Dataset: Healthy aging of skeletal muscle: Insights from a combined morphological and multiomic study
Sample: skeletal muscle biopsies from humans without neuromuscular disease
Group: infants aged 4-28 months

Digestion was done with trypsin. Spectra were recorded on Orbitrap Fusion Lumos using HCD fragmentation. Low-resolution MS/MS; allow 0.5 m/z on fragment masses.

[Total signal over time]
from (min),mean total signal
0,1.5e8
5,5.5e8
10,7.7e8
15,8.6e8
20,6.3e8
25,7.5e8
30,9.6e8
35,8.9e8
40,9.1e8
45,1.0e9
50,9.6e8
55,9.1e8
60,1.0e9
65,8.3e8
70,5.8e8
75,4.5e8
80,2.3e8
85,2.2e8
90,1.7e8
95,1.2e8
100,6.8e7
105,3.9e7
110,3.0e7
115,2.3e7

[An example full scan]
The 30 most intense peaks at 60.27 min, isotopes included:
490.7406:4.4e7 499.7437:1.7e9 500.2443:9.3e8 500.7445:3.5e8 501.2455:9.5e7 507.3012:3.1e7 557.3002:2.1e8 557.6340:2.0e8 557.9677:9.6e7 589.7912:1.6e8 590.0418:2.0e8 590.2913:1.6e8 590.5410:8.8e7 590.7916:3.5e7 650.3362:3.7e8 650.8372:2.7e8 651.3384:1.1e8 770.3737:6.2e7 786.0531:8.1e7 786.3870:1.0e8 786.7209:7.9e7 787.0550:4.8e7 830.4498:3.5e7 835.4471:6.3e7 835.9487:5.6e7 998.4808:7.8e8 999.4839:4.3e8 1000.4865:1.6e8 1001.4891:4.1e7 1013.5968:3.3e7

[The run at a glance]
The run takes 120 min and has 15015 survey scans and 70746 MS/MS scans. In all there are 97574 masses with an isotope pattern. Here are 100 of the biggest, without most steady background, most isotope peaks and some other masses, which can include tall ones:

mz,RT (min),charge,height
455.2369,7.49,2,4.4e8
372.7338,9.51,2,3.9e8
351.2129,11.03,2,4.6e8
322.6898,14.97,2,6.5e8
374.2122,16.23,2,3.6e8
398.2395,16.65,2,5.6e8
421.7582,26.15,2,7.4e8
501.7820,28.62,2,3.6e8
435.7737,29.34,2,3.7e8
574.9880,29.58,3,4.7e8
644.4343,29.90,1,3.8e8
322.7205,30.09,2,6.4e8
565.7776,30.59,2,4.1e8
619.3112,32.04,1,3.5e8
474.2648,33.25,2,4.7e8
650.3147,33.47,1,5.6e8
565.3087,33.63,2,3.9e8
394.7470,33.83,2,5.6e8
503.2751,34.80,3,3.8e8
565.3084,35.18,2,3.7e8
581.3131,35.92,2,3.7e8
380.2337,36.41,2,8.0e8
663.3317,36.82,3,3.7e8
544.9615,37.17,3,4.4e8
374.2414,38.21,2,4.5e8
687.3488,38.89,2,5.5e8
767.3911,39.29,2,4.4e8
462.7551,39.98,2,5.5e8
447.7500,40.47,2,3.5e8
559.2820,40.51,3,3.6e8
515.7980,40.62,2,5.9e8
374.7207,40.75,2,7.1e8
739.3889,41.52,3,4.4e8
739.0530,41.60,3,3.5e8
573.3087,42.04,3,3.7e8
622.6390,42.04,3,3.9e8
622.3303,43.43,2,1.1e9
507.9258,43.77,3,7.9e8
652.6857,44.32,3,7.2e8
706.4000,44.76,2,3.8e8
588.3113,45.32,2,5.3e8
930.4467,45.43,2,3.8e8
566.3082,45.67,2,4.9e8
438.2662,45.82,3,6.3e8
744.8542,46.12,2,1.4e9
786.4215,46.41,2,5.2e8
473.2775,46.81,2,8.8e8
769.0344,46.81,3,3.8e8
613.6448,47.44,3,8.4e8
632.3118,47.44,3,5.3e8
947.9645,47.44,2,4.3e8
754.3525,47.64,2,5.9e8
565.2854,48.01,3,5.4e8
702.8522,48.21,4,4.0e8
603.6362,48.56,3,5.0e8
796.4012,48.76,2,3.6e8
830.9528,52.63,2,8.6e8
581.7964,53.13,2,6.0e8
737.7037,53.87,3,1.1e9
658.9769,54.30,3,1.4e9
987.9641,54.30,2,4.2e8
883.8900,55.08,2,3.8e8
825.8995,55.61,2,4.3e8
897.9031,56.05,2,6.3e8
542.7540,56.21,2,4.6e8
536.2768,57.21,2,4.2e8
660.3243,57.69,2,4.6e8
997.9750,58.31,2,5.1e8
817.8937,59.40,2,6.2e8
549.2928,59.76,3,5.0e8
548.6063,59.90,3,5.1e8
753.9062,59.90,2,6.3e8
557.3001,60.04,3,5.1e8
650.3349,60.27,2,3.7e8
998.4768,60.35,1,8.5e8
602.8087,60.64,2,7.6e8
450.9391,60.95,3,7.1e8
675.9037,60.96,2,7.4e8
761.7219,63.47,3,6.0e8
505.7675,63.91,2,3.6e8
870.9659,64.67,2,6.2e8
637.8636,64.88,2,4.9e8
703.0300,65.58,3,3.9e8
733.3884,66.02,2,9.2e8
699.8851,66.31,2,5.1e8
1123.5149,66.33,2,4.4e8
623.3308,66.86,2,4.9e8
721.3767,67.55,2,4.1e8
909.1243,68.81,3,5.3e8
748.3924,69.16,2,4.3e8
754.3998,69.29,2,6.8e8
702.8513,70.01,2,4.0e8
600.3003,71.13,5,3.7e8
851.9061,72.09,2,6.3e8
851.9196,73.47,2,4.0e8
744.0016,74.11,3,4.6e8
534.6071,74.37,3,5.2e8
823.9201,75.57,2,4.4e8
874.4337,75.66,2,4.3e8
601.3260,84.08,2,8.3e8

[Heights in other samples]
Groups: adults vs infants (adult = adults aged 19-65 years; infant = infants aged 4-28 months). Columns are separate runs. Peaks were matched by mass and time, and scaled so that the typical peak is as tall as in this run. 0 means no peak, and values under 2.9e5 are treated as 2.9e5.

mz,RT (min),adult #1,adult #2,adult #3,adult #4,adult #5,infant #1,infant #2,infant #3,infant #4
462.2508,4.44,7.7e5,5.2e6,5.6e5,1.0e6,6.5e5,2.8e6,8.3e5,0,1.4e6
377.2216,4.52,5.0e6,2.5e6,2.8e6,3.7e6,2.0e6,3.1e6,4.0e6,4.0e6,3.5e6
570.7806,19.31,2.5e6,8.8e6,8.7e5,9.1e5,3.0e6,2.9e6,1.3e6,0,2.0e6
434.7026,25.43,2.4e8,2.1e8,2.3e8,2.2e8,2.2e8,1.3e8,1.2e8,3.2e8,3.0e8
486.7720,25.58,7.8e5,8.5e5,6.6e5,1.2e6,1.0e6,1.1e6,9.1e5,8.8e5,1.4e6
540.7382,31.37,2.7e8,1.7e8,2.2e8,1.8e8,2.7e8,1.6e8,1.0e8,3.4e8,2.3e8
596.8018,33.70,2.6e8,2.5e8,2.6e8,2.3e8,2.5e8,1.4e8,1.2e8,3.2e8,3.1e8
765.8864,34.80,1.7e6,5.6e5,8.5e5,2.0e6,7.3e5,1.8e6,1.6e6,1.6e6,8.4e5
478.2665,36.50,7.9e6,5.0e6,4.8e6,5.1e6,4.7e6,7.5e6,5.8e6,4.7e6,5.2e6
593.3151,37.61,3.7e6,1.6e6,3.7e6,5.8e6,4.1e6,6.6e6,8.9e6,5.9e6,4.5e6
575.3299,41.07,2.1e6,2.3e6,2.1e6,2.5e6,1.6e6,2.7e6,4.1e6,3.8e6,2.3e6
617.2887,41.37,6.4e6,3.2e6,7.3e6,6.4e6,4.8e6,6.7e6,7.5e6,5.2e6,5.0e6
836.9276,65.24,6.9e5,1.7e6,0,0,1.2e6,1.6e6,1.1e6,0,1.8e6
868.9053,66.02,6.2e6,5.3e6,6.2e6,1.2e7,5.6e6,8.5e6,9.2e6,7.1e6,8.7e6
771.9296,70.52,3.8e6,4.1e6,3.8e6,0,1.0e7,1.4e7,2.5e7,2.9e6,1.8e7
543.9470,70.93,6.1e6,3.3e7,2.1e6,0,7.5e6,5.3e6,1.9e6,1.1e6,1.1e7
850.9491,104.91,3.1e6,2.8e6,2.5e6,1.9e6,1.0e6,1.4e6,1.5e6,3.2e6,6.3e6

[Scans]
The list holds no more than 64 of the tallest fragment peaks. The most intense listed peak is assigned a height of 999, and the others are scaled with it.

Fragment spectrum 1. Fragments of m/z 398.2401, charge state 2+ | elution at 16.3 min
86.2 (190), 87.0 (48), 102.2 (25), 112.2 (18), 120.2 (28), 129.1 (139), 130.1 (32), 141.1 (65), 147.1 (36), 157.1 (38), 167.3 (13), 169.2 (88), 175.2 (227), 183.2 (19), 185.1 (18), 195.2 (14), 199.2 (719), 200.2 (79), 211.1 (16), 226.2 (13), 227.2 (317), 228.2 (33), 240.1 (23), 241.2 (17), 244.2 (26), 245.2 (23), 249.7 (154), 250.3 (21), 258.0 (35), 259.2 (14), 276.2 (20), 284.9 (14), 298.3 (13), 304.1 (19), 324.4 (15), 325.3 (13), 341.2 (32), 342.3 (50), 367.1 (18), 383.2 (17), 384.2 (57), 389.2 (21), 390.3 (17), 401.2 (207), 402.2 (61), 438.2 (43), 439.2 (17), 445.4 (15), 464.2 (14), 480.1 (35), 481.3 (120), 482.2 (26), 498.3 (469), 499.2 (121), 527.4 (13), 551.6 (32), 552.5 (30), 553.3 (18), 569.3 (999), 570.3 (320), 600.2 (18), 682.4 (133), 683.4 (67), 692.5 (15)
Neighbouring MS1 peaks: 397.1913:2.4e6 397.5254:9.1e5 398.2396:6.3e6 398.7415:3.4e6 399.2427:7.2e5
Top candidate: IIAPPER (prob. 0.99)
Ion assignments:
mz,ion
569.3,y5
199.2,a2
498.3,y4
570.3,y5 isotope
227.2,b2
175.2,y1
401.2,y3
249.7,y4²⁺
682.4,y6
499.2,y4 isotope
481.3,y4-NH3
683.4,y6 isotope
402.2,y3 isotope
384.2,y3-NH3
157.1,y1-H2O
482.2,y4-NH3 isotope
389.2,parent-H2O²⁺

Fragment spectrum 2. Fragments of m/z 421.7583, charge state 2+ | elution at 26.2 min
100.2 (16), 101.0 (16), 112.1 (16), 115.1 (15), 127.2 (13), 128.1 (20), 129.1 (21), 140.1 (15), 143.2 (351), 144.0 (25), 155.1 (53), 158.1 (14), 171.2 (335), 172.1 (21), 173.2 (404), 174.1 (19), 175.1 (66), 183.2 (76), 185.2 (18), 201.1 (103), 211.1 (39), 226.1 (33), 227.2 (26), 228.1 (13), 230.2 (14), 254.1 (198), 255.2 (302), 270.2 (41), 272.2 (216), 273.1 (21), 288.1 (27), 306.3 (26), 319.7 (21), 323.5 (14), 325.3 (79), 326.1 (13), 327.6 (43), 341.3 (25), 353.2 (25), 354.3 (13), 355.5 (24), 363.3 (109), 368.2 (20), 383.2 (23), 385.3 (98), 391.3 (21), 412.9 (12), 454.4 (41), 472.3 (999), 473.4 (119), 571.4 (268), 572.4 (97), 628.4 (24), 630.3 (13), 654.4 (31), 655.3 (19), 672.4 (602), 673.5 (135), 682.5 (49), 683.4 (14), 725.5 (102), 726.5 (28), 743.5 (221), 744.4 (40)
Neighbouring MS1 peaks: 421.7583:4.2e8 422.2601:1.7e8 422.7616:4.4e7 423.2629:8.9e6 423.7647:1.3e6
Top candidate: VATVSLPR (prob. 0.99)
Ion assignments:
mz,ion
472.3,y4
672.4,y6
143.2,a2
171.2,b2
571.4,y5 or b6
743.5,y7
272.2,b3 or y2
254.1,b3-H2O or y2-H2O
673.5,y6 isotope
473.4,y4 isotope
363.3,y7-H2O²⁺
725.5,y7-H2O
385.3,y3
175.1,y1
454.4,y4-H2O
744.4,y7 isotope
654.4,y6-H2O
353.2,b4-H2O

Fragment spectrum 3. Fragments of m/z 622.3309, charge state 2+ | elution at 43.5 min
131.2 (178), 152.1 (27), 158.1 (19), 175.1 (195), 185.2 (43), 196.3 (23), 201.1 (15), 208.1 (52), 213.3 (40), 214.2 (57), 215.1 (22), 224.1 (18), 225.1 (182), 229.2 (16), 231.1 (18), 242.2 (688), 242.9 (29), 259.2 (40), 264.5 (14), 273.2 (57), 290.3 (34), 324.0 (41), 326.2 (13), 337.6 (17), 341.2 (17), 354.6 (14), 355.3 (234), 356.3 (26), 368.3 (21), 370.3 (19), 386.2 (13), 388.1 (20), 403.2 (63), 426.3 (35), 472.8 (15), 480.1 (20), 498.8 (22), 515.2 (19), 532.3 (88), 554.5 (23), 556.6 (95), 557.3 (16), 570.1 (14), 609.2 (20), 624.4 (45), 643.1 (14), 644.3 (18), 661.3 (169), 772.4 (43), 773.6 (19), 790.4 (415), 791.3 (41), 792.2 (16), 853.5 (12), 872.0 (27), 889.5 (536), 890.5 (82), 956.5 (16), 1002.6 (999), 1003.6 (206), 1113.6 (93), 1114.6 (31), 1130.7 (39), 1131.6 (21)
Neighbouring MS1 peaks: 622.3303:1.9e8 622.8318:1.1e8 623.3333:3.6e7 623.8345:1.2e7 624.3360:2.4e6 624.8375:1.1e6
Top candidate: IQLVEEELDR (prob. 0.99)
Ion assignments:
mz,ion
1002.6,y8
242.2,b2
889.5,y7
790.4,y6
355.3,b3
1003.6,y8 isotope
175.1,y1
225.1,b2-NH3
661.3,y5
1113.6,y9-NH3
532.3,y4
890.5,y7 isotope
403.2,y3
214.2,a2
273.2,y2-NH3
772.4,y6-H2O
791.3,y6 isotope
1130.7,y9
426.3,a4
290.3,y2
1114.6,y9-NH3 isotope
356.3,b3 isotope
1131.6,y9 isotope

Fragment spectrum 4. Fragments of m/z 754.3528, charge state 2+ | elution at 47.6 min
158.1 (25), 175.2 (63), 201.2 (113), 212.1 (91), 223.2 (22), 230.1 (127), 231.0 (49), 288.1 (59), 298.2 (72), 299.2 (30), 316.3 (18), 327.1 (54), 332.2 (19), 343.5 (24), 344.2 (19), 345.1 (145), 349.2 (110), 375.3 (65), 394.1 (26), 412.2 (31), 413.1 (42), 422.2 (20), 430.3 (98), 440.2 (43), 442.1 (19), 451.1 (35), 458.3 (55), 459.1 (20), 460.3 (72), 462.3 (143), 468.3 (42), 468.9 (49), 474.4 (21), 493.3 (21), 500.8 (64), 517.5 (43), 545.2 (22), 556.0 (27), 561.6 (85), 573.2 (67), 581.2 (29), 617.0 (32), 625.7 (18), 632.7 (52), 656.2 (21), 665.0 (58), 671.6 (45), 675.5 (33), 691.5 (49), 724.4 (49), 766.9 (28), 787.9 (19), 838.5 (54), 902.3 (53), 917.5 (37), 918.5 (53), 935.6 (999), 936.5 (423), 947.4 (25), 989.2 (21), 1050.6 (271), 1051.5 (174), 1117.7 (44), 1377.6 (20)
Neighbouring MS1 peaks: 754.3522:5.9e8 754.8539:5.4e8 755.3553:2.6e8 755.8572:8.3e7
Top candidate: GGDDLDPNYVLSSR (prob. 0.99)
Ion assignments:
mz,ion
935.6,y8
936.5,y8 isotope
1050.6,y9
1051.5,y9 isotope
345.1,b4
462.3,y4
230.1,b3
349.2,y3
430.3,a5
212.1,b3-H2O
573.2,b6
175.2,y1
458.3,b5
327.1,b4-H2O
838.5,y7
918.5,y8-NH3
724.4,y6
440.2,b5-H2O
468.3,y8²⁺
917.5,y8-H2O
158.1,y1-NH3
947.4,b9
332.2,y3-NH3

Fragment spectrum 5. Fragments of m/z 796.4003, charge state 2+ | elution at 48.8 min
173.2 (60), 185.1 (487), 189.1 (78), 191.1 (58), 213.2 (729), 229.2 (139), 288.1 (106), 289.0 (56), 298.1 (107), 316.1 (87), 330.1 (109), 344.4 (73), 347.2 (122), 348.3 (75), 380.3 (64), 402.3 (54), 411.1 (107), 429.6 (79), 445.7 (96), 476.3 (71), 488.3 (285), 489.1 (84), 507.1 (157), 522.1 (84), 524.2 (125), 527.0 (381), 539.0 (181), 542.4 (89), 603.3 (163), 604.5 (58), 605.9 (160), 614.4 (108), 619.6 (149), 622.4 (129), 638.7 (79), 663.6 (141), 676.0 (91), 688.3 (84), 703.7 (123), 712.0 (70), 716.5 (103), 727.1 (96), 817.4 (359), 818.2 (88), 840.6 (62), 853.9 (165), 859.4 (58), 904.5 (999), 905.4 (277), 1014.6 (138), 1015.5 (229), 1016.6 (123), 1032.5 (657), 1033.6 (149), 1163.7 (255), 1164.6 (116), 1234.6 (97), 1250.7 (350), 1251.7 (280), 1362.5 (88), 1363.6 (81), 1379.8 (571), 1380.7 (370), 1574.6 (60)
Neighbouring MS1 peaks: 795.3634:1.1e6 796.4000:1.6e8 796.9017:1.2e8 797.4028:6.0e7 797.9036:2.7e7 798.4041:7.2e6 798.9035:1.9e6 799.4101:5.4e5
Top candidate: IVESMQSTLDAEIR (prob. 0.99)
Ion assignments:
mz,ion
904.5,y8
213.2,b2
1032.5,y9
1379.8,y12
185.1,a2
1380.7,y12 isotope
817.4,y7
1250.7,y11
488.3,y4
1251.7,y11 isotope
905.4,y8 isotope
1163.7,y10
1015.5,y9-NH3
603.3,y5
1033.6,y9 isotope
1014.6,y9-H2O
1016.6,y9-NH3 isotope
1164.6,y10 isotope
411.1,b4-H2O
288.1,y2
716.5,y6
542.4,b5-H2O
818.2,y7 isotope
489.1,y4 isotope
688.3,b6
859.4,b8-NH3

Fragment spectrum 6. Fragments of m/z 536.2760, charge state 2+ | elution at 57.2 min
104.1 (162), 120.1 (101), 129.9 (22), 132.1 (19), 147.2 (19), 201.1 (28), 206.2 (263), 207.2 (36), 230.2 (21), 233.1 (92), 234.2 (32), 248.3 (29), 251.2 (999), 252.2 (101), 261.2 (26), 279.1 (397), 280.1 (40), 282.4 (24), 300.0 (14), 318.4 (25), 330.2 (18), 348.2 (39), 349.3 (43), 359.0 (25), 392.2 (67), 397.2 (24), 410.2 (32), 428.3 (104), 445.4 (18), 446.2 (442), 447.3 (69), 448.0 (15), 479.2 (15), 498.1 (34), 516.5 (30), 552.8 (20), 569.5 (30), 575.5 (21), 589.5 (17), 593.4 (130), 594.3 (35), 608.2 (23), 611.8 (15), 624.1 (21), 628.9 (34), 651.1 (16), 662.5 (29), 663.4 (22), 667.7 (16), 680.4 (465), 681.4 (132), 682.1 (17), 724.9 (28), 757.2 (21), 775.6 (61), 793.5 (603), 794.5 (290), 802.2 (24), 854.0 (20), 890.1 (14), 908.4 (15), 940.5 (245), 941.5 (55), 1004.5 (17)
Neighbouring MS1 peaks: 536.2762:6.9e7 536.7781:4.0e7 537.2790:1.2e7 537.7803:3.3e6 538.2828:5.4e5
Top candidate: MFLSFPTTK (prob. 0.90)
Ion assignments:
mz,ion
251.2,a2
793.5,y7
680.4,y6
446.2,y4
279.1,b2
794.5,y7 isotope
940.5,y8
681.4,y6 isotope
593.4,y5
428.3,y4-H2O
120.1,imm(F)
447.3,y4 isotope
392.2,b3
775.6,y7-H2O
941.5,y8 isotope
349.3,y3
594.3,y5 isotope
662.5,y6-H2O
248.3,y2
261.2,b2-H2O
608.2,b5-H2O
230.2,y2-H2O
147.2,y1

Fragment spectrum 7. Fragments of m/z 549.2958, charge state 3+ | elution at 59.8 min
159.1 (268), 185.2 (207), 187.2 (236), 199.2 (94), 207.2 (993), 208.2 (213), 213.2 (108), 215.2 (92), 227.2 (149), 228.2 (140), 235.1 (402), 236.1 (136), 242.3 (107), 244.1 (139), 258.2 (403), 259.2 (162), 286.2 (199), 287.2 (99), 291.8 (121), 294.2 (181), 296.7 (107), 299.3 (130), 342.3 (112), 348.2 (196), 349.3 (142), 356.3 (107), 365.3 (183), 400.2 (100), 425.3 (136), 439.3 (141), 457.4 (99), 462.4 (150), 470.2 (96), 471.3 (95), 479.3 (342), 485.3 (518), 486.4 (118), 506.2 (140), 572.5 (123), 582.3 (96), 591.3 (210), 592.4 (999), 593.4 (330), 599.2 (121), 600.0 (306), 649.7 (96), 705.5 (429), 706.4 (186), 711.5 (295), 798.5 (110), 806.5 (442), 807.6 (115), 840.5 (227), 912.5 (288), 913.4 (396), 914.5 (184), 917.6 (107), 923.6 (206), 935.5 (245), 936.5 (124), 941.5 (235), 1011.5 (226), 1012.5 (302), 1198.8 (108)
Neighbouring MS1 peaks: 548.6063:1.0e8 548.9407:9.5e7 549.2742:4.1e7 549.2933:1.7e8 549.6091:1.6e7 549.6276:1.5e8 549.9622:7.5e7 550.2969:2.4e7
Top candidate: LKGADPEETILNAFK (prob. 0.99)
Ion assignments:
mz,ion
592.4,y5
485.3,b5
806.5,y7
705.5,y6
479.3,y4
593.4,y5 isotope
711.5,b7
935.5,y8
941.5,b9
840.5,b8
348.2,y3-NH3
706.4,y6 isotope
365.3,y3
294.2,y2
299.3,b3
936.5,y8 isotope
572.5,y10-H2O²⁺
291.8,b6²⁺
486.4,b5 isotope
807.6,y7 isotope
356.3,b7²⁺
296.7,y5²⁺
242.3,b2
917.6,y8-H2O
582.3,b6

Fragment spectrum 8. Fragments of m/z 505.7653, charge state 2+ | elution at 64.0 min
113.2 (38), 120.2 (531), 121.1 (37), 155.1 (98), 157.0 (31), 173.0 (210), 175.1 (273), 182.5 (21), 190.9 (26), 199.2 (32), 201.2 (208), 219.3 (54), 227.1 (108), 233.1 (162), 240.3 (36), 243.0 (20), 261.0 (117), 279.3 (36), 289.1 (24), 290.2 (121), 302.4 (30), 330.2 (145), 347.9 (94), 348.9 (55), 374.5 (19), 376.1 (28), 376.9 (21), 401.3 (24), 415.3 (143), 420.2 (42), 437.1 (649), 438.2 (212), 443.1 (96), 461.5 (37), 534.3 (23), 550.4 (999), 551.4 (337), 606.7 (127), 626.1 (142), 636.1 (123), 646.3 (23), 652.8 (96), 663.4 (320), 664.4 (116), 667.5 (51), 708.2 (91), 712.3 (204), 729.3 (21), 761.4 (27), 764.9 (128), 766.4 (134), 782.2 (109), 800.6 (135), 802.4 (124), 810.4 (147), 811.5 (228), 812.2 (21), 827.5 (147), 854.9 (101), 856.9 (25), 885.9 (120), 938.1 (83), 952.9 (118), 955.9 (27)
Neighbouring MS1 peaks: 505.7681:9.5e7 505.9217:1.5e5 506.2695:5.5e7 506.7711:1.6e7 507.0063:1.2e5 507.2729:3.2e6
Top candidate: EAFLLFDR (prob. 0.90)
Ion assignments:
mz,ion
550.4,y4
437.1,y3
120.2,imm(F)
551.4,y4 isotope
663.4,y5
175.1,y1
438.2,y3 isotope
173.0,a2
201.2,b2
810.4,y6
330.2,b3-H2O
290.2,y2
664.4,y5 isotope
420.2,y3-NH3
646.3,y5-NH3

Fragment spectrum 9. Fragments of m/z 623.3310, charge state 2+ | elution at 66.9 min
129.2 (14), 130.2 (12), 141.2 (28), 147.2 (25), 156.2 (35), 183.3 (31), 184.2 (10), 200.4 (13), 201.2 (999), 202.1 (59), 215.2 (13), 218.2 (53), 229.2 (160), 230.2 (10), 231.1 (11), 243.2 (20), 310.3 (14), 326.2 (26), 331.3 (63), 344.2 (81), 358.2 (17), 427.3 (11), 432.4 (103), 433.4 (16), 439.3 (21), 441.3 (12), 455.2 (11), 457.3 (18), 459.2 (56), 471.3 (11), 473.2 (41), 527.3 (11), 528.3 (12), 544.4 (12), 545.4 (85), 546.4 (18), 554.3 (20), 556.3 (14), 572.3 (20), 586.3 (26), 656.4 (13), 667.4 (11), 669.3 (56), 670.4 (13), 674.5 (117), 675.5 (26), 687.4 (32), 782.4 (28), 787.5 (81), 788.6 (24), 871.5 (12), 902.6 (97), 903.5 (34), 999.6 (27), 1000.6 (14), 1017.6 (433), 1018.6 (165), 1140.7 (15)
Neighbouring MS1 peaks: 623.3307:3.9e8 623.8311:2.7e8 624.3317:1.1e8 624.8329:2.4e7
Top candidate: DIDDLELTLAK (prob. 0.99)
Ion assignments:
mz,ion
201.2,a2
1017.6,y9
1018.6,y9 isotope
229.2,b2
674.5,y6
432.4,y4
902.6,y8
545.4,y5
787.5,y7
344.2,b3
331.3,y3
459.2,b4
218.2,y2
903.5,y8 isotope
999.6,y9-H2O
675.5,y6 isotope
326.2,b3-H2O
147.2,y1
788.6,y7 isotope
554.3,b5-H2O
572.3,b5
546.4,y5 isotope
433.4,y4 isotope

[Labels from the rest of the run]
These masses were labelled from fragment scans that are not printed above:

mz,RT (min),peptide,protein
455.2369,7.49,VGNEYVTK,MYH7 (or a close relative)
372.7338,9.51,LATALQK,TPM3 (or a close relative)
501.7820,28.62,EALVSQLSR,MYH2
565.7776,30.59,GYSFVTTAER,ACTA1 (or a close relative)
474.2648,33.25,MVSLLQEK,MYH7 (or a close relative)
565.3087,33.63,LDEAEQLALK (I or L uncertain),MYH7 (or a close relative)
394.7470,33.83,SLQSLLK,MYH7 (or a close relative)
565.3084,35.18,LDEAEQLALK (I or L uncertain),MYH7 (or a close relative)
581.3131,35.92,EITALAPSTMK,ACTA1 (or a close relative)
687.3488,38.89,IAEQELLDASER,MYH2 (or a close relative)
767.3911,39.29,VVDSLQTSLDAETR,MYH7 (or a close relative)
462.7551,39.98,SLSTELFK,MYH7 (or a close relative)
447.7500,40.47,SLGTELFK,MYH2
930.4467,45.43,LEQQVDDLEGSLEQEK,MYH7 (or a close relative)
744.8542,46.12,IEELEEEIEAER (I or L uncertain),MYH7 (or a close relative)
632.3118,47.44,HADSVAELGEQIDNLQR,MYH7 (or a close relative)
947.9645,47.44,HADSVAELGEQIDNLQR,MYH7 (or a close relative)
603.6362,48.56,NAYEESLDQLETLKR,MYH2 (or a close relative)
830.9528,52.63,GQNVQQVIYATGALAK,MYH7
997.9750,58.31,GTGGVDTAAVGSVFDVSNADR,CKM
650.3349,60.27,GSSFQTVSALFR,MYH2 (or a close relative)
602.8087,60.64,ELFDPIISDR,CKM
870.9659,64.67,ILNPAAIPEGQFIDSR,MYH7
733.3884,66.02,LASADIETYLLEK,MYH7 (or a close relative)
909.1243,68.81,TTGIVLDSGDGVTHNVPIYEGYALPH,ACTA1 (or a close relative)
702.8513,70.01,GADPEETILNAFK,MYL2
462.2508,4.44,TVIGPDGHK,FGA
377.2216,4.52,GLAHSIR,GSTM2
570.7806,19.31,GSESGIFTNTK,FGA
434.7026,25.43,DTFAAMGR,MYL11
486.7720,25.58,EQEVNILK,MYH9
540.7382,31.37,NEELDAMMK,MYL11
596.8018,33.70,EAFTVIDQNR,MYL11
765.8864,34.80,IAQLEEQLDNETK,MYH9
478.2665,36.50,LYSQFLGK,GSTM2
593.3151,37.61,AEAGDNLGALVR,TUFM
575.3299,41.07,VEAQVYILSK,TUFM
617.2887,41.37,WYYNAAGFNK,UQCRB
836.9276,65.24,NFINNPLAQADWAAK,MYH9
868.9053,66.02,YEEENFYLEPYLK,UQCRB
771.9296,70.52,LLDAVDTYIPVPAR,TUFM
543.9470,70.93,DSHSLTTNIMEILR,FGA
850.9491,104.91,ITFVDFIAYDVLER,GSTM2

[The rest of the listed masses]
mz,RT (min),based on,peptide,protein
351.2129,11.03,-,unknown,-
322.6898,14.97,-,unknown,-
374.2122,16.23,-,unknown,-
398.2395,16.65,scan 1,IIAPPER,ACTA1 (or a close relative)
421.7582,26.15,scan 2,VATVSLPR,"Trypsin (P00761) of Sus scrofa, a contaminant"
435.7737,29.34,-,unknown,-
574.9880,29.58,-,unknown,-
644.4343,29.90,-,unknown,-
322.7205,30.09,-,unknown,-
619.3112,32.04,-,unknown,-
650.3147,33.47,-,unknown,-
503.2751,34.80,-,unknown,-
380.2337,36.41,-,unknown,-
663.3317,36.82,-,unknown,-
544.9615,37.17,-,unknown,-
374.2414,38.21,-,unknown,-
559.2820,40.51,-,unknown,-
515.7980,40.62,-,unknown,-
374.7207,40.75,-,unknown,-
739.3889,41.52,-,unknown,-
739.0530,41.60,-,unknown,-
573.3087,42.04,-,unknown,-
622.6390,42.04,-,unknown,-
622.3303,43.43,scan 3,IQLVEEELDR,TPM3 (or a close relative)
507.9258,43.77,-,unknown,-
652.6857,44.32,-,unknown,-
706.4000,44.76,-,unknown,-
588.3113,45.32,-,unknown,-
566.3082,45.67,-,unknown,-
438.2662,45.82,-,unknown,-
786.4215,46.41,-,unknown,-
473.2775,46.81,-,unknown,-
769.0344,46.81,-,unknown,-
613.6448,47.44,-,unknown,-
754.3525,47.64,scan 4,GGDDLDPNYVLSSR,CKM (or a close relative)
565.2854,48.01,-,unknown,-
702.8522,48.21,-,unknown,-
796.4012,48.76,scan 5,IVESMQSTLDAEIR,MYH2 (or a close relative)
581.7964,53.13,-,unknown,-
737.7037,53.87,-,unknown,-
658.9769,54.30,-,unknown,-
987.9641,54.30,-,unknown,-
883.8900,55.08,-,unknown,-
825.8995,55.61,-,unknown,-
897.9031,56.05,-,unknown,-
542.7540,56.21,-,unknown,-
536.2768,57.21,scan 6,MFLSFPTTK,HBA1 (or a close relative)
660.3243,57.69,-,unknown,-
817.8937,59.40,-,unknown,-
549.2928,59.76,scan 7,LKGADPEETILNAFK,MYL2
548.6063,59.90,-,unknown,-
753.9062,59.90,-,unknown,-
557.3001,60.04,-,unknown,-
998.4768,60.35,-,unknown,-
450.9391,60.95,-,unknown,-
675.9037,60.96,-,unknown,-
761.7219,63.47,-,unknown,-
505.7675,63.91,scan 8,EAFLLFDR,MYL1
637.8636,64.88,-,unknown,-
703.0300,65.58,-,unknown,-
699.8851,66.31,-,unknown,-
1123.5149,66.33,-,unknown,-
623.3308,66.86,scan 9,DIDDLELTLAK,MYH7 (or a close relative)
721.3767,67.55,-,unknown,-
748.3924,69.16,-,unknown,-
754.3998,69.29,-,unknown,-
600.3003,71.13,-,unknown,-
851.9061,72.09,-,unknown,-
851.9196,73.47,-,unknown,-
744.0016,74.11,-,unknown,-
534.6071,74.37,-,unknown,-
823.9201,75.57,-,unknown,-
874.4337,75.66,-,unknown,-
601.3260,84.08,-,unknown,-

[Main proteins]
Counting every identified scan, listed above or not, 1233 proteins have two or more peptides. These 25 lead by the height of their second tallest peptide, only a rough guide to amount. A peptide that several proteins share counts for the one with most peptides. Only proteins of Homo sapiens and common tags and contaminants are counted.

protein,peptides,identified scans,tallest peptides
"Actin, alpha skeletal muscle (ACTA1, P68133)",94,906,1.8e9 1.5e9 5.6e8
"Myosin-7 (MYH7, P12883)",375,1886,1.4e9 9.2e8 8.6e8
"Creatine kinase M-type (CKM, P06732)",43,211,7.6e8 5.9e8 5.1e8
"Myosin-2 (MYH2, Q9UKX2)",228,1095,5.8e8 5.5e8 5.0e8
"Tropomyosin alpha-3 chain (TPM3, P06753)",52,139,1.1e9 4.1e8 3.9e8
"Myosin regulatory light chain 2, ventricular/cardiac muscle isoform (MYL2, P10916)",45,225,5.0e8 4.0e8 3.4e8
"Hemoglobin subunit beta (HBB, P68871)",27,206,4.4e8 4.0e8 2.3e8
"Myosin light chain 1/3, skeletal muscle isoform (MYL1, P05976)",45,182,4.0e8 3.6e8 2.4e8
"Trypsin (P00761, Sus scrofa), a common contaminant",19,119,7.4e8 3.0e8 7.2e7
"Tropomyosin beta chain (TPM2, P07951)",35,119,3.2e8 2.9e8 1.9e8
"Myoglobin (MB, P02144)",54,485,4.0e8 2.5e8 1.7e8
"Hemoglobin subunit alpha (HBA1, P69905)",31,164,4.2e8 2.5e8 2.0e8
"Alpha-actinin-2 (ACTN2, P35609)",104,418,2.6e8 2.4e8 2.2e8
"Myosin light chain 3 (MYL3, P08590)",39,249,2.8e8 2.2e8 1.7e8
"Carbonic anhydrase 3 (CA3, P07451)",32,139,2.7e8 2.1e8 1.5e8
"Isoform 1 of Four and a half LIM domains protein 1 (FHL1, Q13642-1) (or a close relative)",18,50,2.1e8 1.9e8 1.5e8
"Myosin-binding protein C, slow-type (MYBPC1, Q00872)",92,245,1.9e8 1.8e8 1.3e8
"Troponin I, slow skeletal muscle (TNNI1, P19237)",16,38,2.4e8 1.7e8 7.8e7
"Fructose-bisphosphate aldolase A (ALDOA, P04075)",43,152,2.7e8 1.6e8 1.5e8
"Myosin regulatory light chain 11 (MYL11, Q96A32)",38,143,2.3e8 1.6e8 1.6e8
"Troponin T, fast skeletal muscle (TNNT3, P45378)",32,143,1.8e8 1.3e8 9.6e7
"Calsequestrin-1 (CASQ1, P31415)",29,100,1.4e8 1.3e8 1.1e8
"Glyceraldehyde-3-phosphate dehydrogenase (GAPDH, P04406)",35,127,1.8e8 1.1e8 8.4e7
"Nebulin (NEB, P20929)",424,695,9.9e7 9.8e7 7.9e7
"Histone H2B type 1-D (H2BC5, P58876) (or a close relative)",5,25,1.4e8 9.8e7 1.1e7

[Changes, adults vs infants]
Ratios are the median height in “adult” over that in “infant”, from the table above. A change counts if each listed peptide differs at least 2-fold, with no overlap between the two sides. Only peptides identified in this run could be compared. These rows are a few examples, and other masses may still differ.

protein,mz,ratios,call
"Fibrinogen alpha chain (FGA, P02671)","543.9470, 570.7806, 462.2508","1.7, 1.52, 0.69",not clearly different
"Myosin regulatory light chain 11 (MYL11, Q96A32)","540.7382, 596.8018, 434.7026","1.1, 1.1, 1",not clearly different
"Glutathione S-transferase Mu 2 (GSTM2, P28161)","478.2665, 377.2216, 850.9491","0.91, 0.75, 1.1",not clearly different
"Cytochrome b-c1 complex subunit 7 (UQCRB, P14927)","868.9053, 617.2887","0.72, 1.1",not clearly different
"Elongation factor Tu, mitochondrial (TUFM, P49411)","771.9296, 593.3151, 575.3299","0.24, 0.59, 0.65",not clearly different
"Myosin-9 (MYH9, P35579)","765.8864, 836.9276, 486.7720","0.53, 0.51, 0.85",not clearly different